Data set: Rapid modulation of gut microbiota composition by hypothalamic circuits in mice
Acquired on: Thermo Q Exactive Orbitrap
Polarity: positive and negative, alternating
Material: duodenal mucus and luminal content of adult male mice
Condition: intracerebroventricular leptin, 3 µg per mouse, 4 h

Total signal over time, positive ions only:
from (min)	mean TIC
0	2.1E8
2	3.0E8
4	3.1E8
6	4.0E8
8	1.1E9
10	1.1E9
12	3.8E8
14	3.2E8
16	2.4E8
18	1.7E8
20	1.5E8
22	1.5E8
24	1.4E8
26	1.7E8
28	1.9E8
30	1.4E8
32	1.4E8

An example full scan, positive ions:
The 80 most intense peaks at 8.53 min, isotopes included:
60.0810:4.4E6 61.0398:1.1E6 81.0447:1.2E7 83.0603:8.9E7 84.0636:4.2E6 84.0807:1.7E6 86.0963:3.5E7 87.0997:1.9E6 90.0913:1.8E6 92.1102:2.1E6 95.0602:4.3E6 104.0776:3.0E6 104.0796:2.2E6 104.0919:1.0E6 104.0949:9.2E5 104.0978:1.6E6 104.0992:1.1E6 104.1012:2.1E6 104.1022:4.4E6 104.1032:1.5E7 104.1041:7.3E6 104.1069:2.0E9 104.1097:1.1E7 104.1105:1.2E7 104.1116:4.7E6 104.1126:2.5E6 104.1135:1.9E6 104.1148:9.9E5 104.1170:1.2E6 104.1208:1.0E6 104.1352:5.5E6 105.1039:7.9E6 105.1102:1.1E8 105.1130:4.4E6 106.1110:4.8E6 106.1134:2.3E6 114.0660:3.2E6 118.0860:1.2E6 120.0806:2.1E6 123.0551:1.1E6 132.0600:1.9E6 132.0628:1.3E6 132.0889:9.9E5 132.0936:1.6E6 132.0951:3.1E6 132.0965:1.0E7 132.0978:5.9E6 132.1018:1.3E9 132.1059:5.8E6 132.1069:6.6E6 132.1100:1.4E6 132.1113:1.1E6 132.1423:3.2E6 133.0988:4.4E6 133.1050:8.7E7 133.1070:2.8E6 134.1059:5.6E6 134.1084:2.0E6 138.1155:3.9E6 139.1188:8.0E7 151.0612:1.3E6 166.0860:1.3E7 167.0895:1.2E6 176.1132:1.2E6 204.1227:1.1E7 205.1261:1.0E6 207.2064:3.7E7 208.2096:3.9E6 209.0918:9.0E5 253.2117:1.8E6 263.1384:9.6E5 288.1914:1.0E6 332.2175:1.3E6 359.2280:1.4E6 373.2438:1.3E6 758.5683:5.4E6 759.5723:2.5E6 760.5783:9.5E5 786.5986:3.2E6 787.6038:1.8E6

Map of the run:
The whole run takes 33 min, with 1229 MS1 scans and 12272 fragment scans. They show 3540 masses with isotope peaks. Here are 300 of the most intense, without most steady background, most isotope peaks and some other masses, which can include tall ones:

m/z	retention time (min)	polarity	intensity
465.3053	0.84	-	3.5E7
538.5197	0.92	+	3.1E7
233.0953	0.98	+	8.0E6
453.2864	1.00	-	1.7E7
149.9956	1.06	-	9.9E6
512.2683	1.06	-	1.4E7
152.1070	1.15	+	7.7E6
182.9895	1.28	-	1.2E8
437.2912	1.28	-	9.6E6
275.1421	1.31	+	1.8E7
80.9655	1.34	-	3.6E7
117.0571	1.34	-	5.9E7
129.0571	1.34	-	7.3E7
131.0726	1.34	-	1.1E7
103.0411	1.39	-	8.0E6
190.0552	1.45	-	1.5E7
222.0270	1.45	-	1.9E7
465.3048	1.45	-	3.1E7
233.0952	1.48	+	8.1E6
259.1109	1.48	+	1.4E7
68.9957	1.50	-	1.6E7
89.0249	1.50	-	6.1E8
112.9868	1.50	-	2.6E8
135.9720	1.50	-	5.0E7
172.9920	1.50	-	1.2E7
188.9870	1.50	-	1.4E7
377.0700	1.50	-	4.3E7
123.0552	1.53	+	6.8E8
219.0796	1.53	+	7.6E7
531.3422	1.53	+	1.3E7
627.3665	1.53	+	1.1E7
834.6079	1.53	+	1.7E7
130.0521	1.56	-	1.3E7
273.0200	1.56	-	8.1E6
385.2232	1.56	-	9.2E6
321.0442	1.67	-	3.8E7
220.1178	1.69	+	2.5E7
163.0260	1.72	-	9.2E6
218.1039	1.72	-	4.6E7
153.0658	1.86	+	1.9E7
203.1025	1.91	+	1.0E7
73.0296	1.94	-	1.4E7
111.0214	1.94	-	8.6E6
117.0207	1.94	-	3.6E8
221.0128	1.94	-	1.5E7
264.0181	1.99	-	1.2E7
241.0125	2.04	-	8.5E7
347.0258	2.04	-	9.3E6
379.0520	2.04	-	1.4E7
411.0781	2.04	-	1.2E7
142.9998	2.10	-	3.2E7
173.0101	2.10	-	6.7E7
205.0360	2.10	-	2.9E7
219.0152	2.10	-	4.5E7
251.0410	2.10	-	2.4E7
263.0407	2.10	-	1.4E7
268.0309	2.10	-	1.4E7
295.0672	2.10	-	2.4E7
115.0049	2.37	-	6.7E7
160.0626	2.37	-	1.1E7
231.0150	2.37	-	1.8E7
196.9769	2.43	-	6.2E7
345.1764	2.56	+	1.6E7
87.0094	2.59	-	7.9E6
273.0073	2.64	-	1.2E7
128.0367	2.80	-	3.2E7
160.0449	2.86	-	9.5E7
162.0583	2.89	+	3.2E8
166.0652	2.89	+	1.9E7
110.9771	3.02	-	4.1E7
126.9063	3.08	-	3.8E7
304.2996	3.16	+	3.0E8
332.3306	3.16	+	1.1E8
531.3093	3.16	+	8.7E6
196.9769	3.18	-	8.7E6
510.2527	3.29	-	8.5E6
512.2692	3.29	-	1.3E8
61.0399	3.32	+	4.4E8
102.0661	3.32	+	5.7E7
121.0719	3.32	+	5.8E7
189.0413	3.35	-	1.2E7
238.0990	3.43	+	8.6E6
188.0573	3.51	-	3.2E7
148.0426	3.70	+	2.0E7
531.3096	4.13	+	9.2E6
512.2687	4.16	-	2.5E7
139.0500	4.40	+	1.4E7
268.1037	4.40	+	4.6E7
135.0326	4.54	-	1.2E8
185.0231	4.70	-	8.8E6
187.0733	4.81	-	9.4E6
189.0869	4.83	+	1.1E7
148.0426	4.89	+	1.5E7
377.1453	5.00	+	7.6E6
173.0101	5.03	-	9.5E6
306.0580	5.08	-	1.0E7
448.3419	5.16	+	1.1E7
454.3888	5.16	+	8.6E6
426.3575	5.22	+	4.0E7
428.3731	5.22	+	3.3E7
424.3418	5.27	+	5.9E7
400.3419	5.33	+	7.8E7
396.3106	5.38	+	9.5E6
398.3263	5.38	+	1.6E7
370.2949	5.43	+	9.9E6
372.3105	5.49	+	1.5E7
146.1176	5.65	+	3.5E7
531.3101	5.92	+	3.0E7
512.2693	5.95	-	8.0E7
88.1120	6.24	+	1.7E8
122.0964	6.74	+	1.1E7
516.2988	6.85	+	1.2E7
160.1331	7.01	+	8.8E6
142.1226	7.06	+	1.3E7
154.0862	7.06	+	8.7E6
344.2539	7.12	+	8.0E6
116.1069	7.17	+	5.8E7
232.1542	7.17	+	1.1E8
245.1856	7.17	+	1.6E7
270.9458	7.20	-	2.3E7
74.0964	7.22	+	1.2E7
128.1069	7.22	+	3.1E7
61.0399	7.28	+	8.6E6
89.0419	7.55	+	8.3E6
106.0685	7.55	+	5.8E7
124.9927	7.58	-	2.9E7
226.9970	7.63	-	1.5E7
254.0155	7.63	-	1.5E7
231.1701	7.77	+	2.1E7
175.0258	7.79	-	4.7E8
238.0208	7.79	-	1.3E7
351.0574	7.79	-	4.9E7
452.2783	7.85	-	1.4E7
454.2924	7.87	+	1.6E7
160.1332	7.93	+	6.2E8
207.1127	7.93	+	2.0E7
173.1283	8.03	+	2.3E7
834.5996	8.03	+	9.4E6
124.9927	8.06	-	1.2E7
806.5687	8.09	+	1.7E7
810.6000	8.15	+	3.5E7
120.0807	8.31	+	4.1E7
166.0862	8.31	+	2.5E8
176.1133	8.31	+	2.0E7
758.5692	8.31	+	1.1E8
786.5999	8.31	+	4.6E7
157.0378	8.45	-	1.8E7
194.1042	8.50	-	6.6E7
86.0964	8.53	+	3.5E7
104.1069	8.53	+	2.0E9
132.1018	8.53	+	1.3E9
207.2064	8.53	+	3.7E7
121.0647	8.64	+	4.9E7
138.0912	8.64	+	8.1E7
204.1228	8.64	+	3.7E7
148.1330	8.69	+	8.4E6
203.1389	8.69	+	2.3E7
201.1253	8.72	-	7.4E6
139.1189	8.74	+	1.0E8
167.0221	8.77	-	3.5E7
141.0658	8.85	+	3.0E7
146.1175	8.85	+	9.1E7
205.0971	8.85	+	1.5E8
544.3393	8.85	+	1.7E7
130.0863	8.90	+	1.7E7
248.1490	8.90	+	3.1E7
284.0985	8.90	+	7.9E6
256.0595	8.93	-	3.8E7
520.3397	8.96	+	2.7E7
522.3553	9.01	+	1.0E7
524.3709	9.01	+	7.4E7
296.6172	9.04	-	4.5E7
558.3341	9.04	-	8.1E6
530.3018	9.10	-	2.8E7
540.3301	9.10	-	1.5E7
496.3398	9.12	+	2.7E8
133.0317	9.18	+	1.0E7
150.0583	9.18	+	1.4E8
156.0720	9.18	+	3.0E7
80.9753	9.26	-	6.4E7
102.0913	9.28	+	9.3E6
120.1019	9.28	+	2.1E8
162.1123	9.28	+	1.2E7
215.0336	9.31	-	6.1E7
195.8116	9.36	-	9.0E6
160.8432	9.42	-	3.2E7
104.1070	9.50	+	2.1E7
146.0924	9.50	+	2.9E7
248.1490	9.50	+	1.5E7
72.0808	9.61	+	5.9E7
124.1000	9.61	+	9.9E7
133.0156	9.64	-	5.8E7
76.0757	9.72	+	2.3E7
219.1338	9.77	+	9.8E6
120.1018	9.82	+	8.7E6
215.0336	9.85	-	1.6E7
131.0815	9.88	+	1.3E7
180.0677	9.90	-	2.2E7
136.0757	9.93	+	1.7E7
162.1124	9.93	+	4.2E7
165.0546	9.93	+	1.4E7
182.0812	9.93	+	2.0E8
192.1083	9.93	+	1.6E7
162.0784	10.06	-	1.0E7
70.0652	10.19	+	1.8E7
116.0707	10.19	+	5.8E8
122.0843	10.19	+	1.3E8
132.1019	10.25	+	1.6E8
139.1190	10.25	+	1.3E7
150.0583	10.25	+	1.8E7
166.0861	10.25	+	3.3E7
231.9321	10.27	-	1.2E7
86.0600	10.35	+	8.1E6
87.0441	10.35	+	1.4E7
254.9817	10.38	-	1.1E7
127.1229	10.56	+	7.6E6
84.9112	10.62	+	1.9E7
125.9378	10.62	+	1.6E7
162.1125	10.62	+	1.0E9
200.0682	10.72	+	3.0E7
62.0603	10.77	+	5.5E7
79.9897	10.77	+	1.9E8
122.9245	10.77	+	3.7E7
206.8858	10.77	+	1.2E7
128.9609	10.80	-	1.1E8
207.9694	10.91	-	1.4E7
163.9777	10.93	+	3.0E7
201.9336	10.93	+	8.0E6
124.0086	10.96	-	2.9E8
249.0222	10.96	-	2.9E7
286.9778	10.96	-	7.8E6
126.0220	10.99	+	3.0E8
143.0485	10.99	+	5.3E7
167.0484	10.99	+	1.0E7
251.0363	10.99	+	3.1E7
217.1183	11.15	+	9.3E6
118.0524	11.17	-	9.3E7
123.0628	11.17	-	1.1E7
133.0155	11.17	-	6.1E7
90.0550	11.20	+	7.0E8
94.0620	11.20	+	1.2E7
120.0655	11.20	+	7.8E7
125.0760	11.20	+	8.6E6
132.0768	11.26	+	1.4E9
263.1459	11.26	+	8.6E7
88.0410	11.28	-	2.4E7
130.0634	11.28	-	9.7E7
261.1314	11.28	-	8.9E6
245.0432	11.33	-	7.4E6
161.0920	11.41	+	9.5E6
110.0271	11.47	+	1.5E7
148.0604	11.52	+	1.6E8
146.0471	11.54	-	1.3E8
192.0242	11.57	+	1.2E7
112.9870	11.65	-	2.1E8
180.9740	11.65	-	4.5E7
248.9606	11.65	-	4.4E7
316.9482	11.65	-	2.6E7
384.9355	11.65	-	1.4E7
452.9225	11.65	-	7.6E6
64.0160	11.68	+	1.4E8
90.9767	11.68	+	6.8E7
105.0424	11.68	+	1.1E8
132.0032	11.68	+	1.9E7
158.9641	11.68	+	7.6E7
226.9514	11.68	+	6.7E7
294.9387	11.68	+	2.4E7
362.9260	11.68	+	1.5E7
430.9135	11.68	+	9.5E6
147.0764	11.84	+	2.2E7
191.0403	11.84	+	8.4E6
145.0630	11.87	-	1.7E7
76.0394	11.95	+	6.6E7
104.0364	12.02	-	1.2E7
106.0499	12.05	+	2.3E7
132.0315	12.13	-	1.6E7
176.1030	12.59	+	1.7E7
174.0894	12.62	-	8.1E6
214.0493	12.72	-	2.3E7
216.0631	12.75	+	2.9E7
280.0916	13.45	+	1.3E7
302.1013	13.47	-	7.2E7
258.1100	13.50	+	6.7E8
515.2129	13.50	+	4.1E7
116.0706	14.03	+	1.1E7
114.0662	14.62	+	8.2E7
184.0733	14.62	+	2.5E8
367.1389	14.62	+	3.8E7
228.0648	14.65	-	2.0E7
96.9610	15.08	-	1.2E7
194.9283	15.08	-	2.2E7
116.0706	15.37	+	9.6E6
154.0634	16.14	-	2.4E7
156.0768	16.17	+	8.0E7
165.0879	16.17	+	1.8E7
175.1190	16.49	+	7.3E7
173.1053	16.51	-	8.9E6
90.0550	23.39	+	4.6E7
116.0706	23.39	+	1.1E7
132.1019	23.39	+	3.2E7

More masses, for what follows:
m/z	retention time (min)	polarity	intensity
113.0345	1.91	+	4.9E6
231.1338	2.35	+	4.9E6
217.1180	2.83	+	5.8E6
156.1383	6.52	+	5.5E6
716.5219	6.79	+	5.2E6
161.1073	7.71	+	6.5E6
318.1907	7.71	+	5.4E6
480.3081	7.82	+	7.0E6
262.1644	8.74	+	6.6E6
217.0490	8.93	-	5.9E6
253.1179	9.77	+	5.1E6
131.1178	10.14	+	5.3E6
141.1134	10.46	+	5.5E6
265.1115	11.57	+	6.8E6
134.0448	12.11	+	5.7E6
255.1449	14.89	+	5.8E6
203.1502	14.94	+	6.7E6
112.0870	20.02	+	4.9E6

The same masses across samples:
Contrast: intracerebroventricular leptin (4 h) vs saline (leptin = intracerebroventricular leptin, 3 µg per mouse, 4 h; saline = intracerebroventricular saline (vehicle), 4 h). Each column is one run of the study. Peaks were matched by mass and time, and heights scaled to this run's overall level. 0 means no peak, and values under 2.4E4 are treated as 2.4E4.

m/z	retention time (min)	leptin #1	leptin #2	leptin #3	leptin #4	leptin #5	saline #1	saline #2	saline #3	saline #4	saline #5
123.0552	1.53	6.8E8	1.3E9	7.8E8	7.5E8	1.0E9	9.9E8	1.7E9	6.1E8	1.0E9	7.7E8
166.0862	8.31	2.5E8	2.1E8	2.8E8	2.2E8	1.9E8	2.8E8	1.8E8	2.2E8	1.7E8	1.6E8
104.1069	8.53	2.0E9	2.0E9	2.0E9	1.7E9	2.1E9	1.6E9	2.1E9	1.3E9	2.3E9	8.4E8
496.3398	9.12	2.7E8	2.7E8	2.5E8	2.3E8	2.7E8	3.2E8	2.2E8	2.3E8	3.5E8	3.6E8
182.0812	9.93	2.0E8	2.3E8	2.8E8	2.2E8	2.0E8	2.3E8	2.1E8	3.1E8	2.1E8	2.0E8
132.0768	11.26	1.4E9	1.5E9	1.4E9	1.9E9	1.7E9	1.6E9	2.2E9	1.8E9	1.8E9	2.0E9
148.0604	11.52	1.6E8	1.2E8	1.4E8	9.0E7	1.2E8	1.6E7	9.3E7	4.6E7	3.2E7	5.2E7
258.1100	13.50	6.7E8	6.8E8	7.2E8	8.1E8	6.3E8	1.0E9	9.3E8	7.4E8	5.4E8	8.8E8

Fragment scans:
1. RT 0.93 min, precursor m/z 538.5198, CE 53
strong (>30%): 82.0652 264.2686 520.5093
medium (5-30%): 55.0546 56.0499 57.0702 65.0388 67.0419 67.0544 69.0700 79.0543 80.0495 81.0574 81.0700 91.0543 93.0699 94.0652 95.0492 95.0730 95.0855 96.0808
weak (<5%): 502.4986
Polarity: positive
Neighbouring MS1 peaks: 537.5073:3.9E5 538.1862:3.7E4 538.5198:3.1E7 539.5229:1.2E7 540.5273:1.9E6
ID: Level 3: Cer 18:1;O2/16:0 | C34H67NO3 | [M+H]+.

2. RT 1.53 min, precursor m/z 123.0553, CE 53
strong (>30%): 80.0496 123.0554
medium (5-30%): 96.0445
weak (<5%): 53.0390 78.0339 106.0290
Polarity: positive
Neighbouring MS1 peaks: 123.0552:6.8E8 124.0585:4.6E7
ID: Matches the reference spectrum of Nicotinamide. Formula C6H6N2O, ion [M+H]+, structure NC(=O)c1cccnc1.

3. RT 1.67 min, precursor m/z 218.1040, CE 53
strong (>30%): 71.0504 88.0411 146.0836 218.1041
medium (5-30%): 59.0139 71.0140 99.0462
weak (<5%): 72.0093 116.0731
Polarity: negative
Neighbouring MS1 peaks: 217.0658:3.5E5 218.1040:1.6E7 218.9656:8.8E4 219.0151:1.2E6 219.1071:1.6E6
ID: [M-H]-, C9H17NO5, CC(C)(CO)C(O)C(=O)NCCC(=O)O, pantothenic acid [level 2]

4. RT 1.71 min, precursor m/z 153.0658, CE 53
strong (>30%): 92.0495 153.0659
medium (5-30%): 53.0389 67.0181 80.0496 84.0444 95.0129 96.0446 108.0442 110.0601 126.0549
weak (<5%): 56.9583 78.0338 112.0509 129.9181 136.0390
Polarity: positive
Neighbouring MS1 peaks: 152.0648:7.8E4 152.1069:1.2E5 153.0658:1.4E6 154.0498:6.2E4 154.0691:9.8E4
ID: [M+H]+ of C7H8N2O2; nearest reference Cn1ccc(=O)c(C(=N)O)c1, or a close isomer.

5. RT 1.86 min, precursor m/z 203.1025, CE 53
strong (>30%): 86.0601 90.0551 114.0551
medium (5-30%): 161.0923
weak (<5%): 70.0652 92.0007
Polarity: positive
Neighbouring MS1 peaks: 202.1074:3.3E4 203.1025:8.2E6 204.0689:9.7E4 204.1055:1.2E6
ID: Tentatively 2-[[(2S)-2-acetamidopropanoyl]amino]propanoic acid, CC(=O)NC(C)C(=O)NC(C)C(=O)O or a related isomer (C8H14N2O4, [M+H]+). Estimated probability 0.51.

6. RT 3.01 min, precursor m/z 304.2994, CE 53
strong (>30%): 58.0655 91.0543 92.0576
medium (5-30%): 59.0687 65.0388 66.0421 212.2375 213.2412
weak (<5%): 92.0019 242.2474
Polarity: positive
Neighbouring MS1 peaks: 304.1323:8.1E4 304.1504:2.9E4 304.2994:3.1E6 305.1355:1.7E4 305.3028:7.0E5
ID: [M]+ of C21H38N: Benzododecinium, CCCCCCCCCCCC[N+](C)(C)Cc1ccccc1, or an isomer much like it. Estimated probability 0.99.

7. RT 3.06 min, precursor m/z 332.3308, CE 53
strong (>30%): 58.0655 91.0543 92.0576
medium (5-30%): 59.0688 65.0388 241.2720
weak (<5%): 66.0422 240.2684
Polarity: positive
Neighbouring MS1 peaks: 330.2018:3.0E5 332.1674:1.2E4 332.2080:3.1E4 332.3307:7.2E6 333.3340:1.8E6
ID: [M]+ of C23H42N: Benzyl-dimethyl-tetradecylammonium, CCCCCCCCCCCCCC[N+](C)(C)Cc1ccccc1, or an isomer much like it. Estimated probability 0.95.

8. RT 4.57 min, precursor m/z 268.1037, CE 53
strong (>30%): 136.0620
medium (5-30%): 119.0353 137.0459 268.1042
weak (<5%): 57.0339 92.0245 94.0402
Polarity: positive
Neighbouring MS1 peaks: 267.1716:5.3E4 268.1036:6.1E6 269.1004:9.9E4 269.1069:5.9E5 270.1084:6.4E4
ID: Neutral formula C10H13N5O4 ([M+H]+); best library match Adenosine, SMILES C1(n2cnc3c(N)ncnc32)OC(CO)C(O)C1O.

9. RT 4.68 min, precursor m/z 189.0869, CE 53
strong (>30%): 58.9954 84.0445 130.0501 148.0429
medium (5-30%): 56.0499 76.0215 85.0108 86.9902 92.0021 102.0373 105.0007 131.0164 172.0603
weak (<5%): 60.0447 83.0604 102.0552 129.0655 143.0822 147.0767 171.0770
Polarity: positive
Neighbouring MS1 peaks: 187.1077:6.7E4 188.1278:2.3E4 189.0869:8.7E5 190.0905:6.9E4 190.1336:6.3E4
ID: Tentatively Aceglutamide, CC(=O)NC(CCC(N)=O)C(=O)O or a related isomer (C7H12N2O4, [M+H]+). Estimated probability 0.62.
Structure candidates for C7H12N2O4 [M+H]+, most likely first:
- Aceglutamide, CC(=O)NC(CCC(N)=O)C(=O)O (0.48)
- none of these (0.52)

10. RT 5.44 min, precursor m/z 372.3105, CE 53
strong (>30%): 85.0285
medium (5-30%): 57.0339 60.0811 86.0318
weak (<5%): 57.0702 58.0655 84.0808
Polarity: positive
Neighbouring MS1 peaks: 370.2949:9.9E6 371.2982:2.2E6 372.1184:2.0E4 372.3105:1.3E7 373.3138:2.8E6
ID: C21H41NO4, seen as [M+H]+: CAR 14:0.

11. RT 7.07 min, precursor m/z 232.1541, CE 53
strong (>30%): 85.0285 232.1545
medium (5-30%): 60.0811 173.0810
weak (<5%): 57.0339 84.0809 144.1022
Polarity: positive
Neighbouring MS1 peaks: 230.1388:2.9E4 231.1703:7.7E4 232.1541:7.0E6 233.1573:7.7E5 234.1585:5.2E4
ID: CAR 4:0, C11H22NO4, [M]+ (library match).

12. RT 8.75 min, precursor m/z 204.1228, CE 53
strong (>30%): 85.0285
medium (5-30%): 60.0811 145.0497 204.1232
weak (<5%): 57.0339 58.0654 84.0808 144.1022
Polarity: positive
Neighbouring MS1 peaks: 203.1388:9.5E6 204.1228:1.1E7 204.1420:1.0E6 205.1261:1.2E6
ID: Acetylcarnitine, C9H17NO4, [M+H]+, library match (level 2). SMILES CC(=O)OC(CC(=O)[O-])C[N+](C)(C)C Lipid shorthand: CAR 2:0.

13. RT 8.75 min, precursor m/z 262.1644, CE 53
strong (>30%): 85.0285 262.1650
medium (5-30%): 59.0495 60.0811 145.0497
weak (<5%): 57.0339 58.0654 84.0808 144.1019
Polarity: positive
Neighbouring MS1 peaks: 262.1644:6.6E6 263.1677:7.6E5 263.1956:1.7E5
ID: [M+H]+ of CAR 5:0;O, C12H23NO5 (rule-based lipid annotation).

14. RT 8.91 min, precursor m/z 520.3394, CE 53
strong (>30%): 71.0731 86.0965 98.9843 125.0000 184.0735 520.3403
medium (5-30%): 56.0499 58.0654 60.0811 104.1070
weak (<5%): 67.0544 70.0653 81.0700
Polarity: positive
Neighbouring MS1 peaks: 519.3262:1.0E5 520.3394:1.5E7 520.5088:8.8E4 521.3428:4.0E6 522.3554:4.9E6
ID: LPC 18:2, C26H50NO7P, [M+H]+; lysophosphatidylcholine by its class-specific fragments.

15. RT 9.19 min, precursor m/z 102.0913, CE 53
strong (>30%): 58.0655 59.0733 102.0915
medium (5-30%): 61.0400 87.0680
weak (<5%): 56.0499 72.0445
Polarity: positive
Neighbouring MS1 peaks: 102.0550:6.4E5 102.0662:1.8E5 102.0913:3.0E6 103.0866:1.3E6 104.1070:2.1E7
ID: [M]+ of C5H12NO; best candidate, uncertain: Glycine betaine aldehyde, C[N+](C)(C)CC=O. Estimated probability 0.61.
Structure candidates for C5H12NO [M]+, most likely first:
- Glycine betaine aldehyde, C[N+](C)(C)CC=O (0.61)
- C=C(O)[N+](C)(C)C (in silico) (0.03)
- none of these (0.36)

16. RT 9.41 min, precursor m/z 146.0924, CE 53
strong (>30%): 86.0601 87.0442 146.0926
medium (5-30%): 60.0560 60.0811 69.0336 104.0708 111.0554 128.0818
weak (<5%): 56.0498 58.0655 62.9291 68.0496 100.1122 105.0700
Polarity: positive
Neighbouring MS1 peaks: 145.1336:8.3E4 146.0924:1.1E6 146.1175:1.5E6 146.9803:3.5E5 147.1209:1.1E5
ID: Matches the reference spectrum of 4-guanidinobutanoic acid. Formula C5H11N3O2, ion [M+H]+, structure NC(N)=NCCCC(=O)O.

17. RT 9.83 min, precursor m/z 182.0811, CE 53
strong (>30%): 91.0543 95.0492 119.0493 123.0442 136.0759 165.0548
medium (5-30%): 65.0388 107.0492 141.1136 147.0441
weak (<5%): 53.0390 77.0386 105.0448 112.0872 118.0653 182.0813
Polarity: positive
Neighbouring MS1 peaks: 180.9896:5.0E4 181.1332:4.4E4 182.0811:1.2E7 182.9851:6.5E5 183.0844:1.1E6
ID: [M+H]+, C9H11NO3, NC(Cc1ccc(O)cc1)C(=O)O, Tyrosine [level 2]

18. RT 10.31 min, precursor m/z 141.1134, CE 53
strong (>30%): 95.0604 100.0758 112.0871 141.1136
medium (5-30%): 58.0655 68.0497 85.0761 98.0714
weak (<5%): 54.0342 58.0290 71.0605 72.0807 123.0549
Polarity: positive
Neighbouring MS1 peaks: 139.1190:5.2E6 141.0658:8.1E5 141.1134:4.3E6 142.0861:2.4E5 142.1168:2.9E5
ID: [M+H]+ of C6H12N4, probably Methenamine, C1N2CN3CN1CN(C2)C3. Estimated probability 0.83.
Structure candidates for C6H12N4 [M+H]+, most likely first:
- Methenamine, C1N2CN3CN1CN(C2)C3 (0.83)
- none of these (0.17)

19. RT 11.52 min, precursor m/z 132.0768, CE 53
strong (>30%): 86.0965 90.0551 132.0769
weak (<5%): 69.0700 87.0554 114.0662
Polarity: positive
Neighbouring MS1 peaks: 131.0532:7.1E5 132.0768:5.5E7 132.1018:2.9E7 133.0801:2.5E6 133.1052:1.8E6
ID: [M+H]+ of C4H9N3O2, probably Creatine, CN(CC(=O)O)C(=N)N. Estimated probability 0.89.
Structure candidates for C4H9N3O2 [M+H]+, most likely first:
- Creatine, CN(CC(=O)O)C(=N)N (0.89)
- none of these (0.11)

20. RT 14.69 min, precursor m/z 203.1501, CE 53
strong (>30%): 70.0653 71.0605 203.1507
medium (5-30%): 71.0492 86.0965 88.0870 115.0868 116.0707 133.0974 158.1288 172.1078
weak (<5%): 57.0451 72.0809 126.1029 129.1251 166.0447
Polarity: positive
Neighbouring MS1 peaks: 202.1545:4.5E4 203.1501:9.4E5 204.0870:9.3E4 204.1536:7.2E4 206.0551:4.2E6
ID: Putatively Symmetric dimethylarginine (C8H18N4O2, [M+H]+): C(=NC)(NC)NCCCC(N)C(=O)O

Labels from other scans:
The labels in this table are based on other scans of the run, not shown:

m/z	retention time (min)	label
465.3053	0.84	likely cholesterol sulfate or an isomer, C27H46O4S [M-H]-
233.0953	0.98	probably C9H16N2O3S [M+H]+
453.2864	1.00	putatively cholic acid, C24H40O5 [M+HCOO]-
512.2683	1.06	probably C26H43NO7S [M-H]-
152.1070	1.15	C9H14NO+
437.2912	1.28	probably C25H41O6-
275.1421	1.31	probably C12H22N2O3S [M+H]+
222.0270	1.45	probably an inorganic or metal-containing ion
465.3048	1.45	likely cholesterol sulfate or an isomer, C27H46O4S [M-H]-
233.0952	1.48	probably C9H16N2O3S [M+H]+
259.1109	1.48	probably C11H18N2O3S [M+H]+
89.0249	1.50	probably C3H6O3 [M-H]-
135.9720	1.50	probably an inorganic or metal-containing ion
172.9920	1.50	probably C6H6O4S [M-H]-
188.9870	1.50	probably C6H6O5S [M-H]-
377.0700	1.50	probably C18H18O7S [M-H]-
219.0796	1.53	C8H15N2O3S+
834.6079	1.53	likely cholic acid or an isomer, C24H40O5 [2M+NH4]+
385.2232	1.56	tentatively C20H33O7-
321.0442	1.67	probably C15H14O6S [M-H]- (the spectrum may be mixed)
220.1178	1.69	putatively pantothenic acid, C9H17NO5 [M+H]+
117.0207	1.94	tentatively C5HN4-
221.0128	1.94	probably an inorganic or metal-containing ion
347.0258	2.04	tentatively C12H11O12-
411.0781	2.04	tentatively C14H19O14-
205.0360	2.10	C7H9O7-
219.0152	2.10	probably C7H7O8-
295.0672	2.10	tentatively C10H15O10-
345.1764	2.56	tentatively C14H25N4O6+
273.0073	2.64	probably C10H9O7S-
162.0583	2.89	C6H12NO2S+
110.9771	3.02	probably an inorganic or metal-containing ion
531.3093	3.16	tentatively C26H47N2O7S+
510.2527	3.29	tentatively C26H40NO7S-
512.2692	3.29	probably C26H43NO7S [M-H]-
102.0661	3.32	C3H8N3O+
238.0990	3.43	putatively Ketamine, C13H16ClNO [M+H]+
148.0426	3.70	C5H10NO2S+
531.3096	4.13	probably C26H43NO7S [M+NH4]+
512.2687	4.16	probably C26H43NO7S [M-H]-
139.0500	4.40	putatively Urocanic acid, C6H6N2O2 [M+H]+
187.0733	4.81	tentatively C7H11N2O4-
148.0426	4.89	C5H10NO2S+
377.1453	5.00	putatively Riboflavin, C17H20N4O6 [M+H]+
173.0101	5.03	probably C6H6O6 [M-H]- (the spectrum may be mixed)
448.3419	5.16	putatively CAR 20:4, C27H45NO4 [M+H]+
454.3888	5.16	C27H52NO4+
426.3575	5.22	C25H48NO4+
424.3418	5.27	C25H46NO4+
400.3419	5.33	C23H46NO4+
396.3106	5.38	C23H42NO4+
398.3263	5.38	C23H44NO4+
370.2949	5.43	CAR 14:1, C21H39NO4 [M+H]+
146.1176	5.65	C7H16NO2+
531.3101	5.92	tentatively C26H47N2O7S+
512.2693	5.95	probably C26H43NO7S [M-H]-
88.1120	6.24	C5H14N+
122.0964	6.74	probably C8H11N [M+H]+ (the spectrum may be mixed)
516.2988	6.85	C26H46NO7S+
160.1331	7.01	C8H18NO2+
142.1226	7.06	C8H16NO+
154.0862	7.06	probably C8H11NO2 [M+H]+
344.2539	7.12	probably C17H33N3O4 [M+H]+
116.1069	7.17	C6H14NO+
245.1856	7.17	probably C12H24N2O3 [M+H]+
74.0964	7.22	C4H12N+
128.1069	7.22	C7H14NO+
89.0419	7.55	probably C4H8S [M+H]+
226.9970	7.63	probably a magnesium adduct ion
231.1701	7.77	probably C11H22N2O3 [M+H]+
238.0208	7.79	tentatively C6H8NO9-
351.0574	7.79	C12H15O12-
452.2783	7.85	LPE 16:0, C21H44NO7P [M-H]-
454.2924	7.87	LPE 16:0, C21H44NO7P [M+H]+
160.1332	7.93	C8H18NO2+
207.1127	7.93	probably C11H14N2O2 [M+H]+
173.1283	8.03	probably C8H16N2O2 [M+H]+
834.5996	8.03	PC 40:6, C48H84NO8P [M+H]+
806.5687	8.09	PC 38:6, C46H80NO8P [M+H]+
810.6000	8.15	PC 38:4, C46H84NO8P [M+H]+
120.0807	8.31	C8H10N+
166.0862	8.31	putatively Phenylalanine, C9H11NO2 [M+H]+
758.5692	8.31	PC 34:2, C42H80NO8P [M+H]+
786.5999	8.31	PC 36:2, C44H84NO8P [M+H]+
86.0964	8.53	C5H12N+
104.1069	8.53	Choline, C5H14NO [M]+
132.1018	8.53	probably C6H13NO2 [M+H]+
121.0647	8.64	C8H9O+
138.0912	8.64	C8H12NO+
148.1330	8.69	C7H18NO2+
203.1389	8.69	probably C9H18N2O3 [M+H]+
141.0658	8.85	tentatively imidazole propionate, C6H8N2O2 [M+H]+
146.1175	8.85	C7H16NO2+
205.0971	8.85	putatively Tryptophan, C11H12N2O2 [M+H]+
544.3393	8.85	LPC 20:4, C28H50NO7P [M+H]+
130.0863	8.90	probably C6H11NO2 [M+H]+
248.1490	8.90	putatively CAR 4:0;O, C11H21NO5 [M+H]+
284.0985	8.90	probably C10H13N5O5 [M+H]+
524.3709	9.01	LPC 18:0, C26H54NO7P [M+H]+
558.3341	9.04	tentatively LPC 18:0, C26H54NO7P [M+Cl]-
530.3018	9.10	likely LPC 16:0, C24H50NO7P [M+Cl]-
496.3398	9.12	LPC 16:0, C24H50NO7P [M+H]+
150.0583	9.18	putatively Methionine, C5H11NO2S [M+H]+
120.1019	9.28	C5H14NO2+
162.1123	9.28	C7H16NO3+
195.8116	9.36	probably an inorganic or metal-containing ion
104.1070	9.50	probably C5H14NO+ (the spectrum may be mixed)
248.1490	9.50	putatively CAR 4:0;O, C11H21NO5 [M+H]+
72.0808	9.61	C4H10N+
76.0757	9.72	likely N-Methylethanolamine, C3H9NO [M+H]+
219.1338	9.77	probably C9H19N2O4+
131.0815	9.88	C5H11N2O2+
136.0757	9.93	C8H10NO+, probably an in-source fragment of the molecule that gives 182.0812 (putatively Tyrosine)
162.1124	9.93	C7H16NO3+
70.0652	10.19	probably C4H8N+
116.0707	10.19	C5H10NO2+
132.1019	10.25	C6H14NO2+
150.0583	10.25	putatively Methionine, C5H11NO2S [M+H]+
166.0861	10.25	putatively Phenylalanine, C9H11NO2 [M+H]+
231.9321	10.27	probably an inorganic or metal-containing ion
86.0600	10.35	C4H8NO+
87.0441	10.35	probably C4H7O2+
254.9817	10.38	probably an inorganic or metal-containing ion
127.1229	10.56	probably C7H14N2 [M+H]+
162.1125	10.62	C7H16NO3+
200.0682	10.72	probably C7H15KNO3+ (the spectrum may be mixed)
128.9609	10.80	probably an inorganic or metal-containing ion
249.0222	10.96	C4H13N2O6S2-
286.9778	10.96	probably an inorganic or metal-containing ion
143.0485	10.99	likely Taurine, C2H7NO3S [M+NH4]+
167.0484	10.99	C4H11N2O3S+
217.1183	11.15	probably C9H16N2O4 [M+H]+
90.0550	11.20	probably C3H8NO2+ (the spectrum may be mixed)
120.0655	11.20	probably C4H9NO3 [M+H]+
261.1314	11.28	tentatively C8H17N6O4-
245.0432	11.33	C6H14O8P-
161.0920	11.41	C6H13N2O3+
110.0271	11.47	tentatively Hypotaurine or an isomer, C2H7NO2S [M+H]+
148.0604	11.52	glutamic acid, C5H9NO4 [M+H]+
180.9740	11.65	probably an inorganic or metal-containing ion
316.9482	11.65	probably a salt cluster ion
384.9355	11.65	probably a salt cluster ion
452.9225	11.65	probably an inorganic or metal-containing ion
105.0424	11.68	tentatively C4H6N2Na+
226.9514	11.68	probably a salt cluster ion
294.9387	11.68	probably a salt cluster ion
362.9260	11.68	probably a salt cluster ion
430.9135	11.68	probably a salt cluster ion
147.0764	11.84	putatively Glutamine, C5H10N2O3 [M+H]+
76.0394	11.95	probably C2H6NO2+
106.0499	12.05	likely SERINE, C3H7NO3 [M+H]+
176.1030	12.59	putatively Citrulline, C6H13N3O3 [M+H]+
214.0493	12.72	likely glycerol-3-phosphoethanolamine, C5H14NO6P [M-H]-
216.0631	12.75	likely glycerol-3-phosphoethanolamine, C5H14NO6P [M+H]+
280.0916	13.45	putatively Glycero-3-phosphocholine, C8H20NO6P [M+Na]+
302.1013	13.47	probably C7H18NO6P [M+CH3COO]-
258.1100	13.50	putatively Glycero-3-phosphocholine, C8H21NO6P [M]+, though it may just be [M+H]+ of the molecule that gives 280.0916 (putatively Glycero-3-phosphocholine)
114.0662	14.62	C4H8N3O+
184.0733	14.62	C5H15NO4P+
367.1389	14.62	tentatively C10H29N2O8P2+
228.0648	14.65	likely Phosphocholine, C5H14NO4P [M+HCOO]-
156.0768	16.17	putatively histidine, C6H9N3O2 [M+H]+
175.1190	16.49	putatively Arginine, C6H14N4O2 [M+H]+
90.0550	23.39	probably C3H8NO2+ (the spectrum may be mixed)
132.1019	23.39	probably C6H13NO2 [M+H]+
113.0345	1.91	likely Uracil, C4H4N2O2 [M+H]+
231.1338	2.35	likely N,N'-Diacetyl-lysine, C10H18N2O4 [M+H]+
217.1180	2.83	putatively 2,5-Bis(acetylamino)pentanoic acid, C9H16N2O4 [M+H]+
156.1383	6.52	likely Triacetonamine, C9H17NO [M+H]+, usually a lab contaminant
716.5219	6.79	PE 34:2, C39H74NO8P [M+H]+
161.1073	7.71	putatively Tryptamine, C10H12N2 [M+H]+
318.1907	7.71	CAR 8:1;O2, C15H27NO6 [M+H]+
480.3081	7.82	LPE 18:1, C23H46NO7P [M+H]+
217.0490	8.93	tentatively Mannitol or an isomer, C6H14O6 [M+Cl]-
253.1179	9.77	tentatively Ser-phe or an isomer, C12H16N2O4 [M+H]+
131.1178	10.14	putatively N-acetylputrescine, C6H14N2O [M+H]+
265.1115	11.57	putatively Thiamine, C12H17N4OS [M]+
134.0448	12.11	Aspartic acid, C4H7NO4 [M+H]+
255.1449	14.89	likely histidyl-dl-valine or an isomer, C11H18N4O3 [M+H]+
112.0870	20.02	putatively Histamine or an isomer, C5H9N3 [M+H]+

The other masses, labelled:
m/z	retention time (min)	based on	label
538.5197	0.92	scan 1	Cer 18:1;O2/16:0, C34H67NO3 [M+H]+
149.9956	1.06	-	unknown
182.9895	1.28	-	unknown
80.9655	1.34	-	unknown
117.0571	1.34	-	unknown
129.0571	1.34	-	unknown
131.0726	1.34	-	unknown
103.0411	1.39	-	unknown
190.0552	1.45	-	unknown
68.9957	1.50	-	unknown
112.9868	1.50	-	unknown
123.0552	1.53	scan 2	putatively Nicotinamide, C6H6N2O [M+H]+
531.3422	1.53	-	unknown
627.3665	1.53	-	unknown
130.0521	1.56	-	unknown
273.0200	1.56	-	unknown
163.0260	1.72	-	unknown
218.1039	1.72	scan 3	putatively pantothenic acid, C9H17NO5 [M-H]-
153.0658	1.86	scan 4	tentatively Cn1ccc(=O)c(C(=N)O)c1 or an isomer, C7H8N2O2 [M+H]+
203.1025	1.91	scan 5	tentatively 2-[[(2S)-2-acetamidopropanoyl]amino]propanoic acid or an isomer, C8H14N2O4 [M+H]+
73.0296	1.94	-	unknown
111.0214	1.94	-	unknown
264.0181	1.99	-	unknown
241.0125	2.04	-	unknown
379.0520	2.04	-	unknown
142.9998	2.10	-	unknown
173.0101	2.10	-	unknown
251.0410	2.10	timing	probably [M+HCOO]- of the molecule that gives 205.0360 (C7H10O7)
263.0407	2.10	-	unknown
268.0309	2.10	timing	probably [M+NO3]- of the molecule that gives 205.0360 (C7H10O7)
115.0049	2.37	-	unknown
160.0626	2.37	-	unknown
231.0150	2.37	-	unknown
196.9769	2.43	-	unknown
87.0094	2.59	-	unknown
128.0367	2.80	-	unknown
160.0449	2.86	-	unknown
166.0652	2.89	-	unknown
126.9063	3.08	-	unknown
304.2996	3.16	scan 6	Benzododecinium or an isomer, C21H38N [M]+, usually a lab contaminant
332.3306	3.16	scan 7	Benzyl-dimethyl-tetradecylammonium or an isomer, C23H42N [M]+, usually a lab contaminant
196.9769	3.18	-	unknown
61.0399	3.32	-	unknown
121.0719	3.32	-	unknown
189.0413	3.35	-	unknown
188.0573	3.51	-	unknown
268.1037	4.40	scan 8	putatively Adenosine, C10H13N5O4 [M+H]+
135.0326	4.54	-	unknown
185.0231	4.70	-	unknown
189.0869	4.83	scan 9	tentatively Aceglutamide or an isomer, C7H12N2O4 [M+H]+
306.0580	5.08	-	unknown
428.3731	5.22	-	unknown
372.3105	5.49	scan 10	putatively CAR 14:0, C21H41NO4 [M+H]+
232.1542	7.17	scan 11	putatively CAR 4:0, C11H22NO4 [M]+
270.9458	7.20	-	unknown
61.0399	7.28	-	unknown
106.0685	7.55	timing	probably [M+NH4]+ of the molecule that gives 89.0419 (C4H8S)
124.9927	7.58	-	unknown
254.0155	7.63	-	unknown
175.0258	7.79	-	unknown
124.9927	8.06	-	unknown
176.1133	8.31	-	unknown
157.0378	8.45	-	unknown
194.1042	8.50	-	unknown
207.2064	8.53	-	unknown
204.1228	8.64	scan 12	putatively Acetylcarnitine, C9H17NO4 [M+H]+
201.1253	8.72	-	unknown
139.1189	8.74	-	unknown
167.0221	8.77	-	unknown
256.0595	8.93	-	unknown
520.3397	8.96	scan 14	LPC 18:2, C26H50NO7P [M+H]+
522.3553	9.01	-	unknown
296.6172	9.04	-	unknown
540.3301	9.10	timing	probably [M+HCOO]- of the molecule that gives 530.3018 (likely LPC 16:0)
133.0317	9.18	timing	probably [M+H-NH3]+ of the molecule that gives 150.0583 (putatively Methionine)
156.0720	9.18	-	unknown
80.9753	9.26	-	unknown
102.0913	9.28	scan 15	tentatively Glycine betaine aldehyde, C5H12NO [M]+
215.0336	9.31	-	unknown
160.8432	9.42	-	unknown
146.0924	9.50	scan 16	putatively 4-guanidinobutanoic acid, C5H11N3O2 [M+H]+
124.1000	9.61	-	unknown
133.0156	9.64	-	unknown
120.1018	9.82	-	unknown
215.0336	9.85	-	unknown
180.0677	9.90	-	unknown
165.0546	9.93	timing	probably [M+H-NH3]+ of the molecule that gives 182.0812 (putatively Tyrosine)
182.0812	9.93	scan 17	putatively Tyrosine, C9H11NO3 [M+H]+
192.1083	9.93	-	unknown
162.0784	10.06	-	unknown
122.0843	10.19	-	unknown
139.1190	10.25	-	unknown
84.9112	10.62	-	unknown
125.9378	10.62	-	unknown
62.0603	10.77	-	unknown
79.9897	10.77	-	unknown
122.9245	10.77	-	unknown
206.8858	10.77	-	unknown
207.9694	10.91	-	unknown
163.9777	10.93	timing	probably [M+K]+ of the molecule that gives 143.0485 (likely Taurine)
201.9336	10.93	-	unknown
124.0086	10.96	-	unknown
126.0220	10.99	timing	probably [M+H]+ of the molecule that gives 143.0485 (likely Taurine)
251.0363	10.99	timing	probably [2M+H]+ of the molecule that gives 143.0485 (likely Taurine)
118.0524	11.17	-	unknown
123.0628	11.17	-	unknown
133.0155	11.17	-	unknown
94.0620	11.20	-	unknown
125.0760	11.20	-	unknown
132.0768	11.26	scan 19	likely Creatine, C4H9N3O2 [M+H]+
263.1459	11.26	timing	probably [2M+H]+ of the molecule that gives 132.0768 (likely Creatine)
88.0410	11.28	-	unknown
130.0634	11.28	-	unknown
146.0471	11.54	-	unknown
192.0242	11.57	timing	probably [M+2Na-H]+ of the molecule that gives 148.0604 (glutamic acid)
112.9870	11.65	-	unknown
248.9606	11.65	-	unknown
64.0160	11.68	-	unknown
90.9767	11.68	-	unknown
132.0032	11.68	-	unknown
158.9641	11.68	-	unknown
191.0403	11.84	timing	probably [M+2Na-H]+ of the molecule that gives 147.0764 (putatively Glutamine)
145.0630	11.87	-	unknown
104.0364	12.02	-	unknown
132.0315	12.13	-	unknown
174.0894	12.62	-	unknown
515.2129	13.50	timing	probably [2M+H]+ of the molecule that gives 280.0916 (putatively Glycero-3-phosphocholine)
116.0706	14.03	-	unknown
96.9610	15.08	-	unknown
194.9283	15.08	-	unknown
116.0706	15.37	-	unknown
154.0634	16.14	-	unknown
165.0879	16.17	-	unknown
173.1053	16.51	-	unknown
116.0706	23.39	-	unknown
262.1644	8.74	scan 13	CAR 5:0;O, C12H23NO5 [M+H]+
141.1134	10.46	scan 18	likely Methenamine, C6H12N4 [M+H]+, usually a lab contaminant
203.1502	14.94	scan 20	putatively Symmetric dimethylarginine, C8H18N4O2 [M+H]+

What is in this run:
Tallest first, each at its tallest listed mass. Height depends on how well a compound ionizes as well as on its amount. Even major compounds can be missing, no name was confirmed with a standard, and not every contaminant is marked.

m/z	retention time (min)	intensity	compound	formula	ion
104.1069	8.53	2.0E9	Choline	C5H14NO	[M]+
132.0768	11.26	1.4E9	likely Creatine	C4H9N3O2	[M+H]+
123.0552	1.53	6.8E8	putatively Nicotinamide	C6H6N2O	[M+H]+
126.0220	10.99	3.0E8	likely Taurine	C2H7NO3S	probably [M+H]+
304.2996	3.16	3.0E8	Benzododecinium or an isomer, usually a lab contaminant	C21H38N	[M]+
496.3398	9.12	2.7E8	LPC 16:0	C24H50NO7P	[M+H]+
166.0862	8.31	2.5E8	putatively Phenylalanine	C9H11NO2	[M+H]+
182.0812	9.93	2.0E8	putatively Tyrosine	C9H11NO3	[M+H]+
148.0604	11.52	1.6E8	glutamic acid	C5H9NO4	[M+H]+
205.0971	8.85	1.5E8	putatively Tryptophan	C11H12N2O2	[M+H]+
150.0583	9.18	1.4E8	putatively Methionine	C5H11NO2S	[M+H]+
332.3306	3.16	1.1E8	Benzyl-dimethyl-tetradecylammonium or an isomer, usually a lab contaminant	C23H42N	[M]+
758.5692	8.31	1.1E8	PC 34:2	C42H80NO8P	[M+H]+
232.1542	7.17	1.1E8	putatively CAR 4:0	C11H22NO4	[M]+
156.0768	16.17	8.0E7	putatively histidine	C6H9N3O2	[M+H]+
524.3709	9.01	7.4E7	LPC 18:0	C26H54NO7P	[M+H]+
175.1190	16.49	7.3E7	putatively Arginine	C6H14N4O2	[M+H]+
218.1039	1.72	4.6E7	putatively pantothenic acid	C9H17NO5	[M-H]-
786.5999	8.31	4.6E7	PC 36:2	C44H84NO8P	[M+H]+
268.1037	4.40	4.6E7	putatively Adenosine	C10H13N5O4	[M+H]+
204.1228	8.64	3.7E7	putatively Acetylcarnitine	C9H17NO4	[M+H]+
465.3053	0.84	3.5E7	likely cholesterol sulfate or an isomer	C27H46O4S	[M-H]-
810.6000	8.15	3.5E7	PC 38:4	C46H84NO8P	[M+H]+
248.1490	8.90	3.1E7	putatively CAR 4:0;O	C11H21NO5	[M+H]+
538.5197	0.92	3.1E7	Cer 18:1;O2/16:0	C34H67NO3	[M+H]+
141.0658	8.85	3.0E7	tentatively imidazole propionate	C6H8N2O2	[M+H]+
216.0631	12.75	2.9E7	likely glycerol-3-phosphoethanolamine	C5H14NO6P	[M+H]+
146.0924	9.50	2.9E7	putatively 4-guanidinobutanoic acid	C5H11N3O2	[M+H]+
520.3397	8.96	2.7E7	LPC 18:2	C26H50NO7P	[M+H]+
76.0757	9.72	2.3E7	likely N-Methylethanolamine	C3H9NO	[M+H]+
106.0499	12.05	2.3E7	likely SERINE	C3H7NO3	[M+H]+
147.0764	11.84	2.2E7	putatively Glutamine	C5H10N2O3	[M+H]+
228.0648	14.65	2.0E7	likely Phosphocholine	C5H14NO4P	[M+HCOO]-
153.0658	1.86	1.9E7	tentatively Cn1ccc(=O)c(C(=N)O)c1 or an isomer	C7H8N2O2	[M+H]+
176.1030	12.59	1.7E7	putatively Citrulline	C6H13N3O3	[M+H]+
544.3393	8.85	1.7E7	LPC 20:4	C28H50NO7P	[M+H]+
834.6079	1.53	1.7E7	likely cholic acid or an isomer	C24H40O5	[2M+NH4]+
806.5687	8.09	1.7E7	PC 38:6	C46H80NO8P	[M+H]+
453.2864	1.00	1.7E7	putatively cholic acid	C24H40O5	[M+HCOO]-
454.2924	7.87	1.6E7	LPE 16:0	C21H44NO7P	[M+H]+
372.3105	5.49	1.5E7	putatively CAR 14:0	C21H41NO4	[M+H]+
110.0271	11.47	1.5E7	tentatively Hypotaurine or an isomer	C2H7NO2S	[M+H]+
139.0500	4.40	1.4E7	putatively Urocanic acid	C6H6N2O2	[M+H]+
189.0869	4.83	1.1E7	tentatively Aceglutamide or an isomer	C7H12N2O4	[M+H]+
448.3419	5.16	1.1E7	putatively CAR 20:4	C27H45NO4	[M+H]+
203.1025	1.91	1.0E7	tentatively 2-[[(2S)-2-acetamidopropanoyl]amino]propanoic acid or an isomer	C8H14N2O4	[M+H]+
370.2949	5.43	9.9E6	CAR 14:1	C21H39NO4	[M+H]+
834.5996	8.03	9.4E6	PC 40:6	C48H84NO8P	[M+H]+
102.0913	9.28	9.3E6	tentatively Glycine betaine aldehyde	C5H12NO	[M]+
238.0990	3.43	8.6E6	putatively Ketamine	C13H16ClNO	[M+H]+
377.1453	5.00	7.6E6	putatively Riboflavin	C17H20N4O6	[M+H]+
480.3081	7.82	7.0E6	LPE 18:1	C23H46NO7P	[M+H]+
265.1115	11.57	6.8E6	putatively Thiamine	C12H17N4OS	[M]+
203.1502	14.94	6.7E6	putatively Symmetric dimethylarginine	C8H18N4O2	[M+H]+
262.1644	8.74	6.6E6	CAR 5:0;O	C12H23NO5	[M+H]+
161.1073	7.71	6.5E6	putatively Tryptamine	C10H12N2	[M+H]+
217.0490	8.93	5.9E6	tentatively Mannitol or an isomer	C6H14O6	[M+Cl]-
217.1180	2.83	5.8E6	putatively 2,5-Bis(acetylamino)pentanoic acid	C9H16N2O4	[M+H]+
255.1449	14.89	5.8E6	likely histidyl-dl-valine or an isomer	C11H18N4O3	[M+H]+
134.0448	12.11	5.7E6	Aspartic acid	C4H7NO4	[M+H]+
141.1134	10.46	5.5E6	likely Methenamine, usually a lab contaminant	C6H12N4	[M+H]+
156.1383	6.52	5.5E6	likely Triacetonamine, usually a lab contaminant	C9H17NO	[M+H]+
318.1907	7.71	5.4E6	CAR 8:1;O2	C15H27NO6	[M+H]+
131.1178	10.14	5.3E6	putatively N-acetylputrescine	C6H14N2O	[M+H]+
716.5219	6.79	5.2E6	PE 34:2	C39H74NO8P	[M+H]+
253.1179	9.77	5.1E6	tentatively Ser-phe or an isomer	C12H16N2O4	[M+H]+
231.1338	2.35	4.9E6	likely N,N'-Diacetyl-lysine	C10H18N2O4	[M+H]+
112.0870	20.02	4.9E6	putatively Histamine or an isomer	C5H9N3	[M+H]+
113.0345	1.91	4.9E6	likely Uracil	C4H4N2O2	[M+H]+

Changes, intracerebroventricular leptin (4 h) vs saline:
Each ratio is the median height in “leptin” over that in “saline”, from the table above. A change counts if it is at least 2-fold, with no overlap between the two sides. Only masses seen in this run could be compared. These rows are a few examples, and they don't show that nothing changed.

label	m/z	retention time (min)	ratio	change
glutamic acid, C5H9NO4 [M+H]+	148.0604	11.52	2.6	no clear change
Choline, C5H14NO [M]+	104.1069	8.53	1.2	no clear change
putatively Phenylalanine, C9H11NO2 [M+H]+	166.0862	8.31	1.2	no clear change
putatively Tyrosine, C9H11NO3 [M+H]+	182.0812	9.93	1	no clear change
LPC 16:0, C24H50NO7P [M+H]+	496.3398	9.12	0.84	no clear change
likely Creatine, C4H9N3O2 [M+H]+	132.0768	11.26	0.83	no clear change
putatively Nicotinamide, C6H6N2O [M+H]+	123.0552	1.53	0.79	no clear change
putatively Glycero-3-phosphocholine, C8H21NO6P [M]+, though it may just be [M+H]+ of the molecule that gives 280.0916 (putatively Glycero-3-phosphocholine)	258.1100	13.50	0.77	no clear change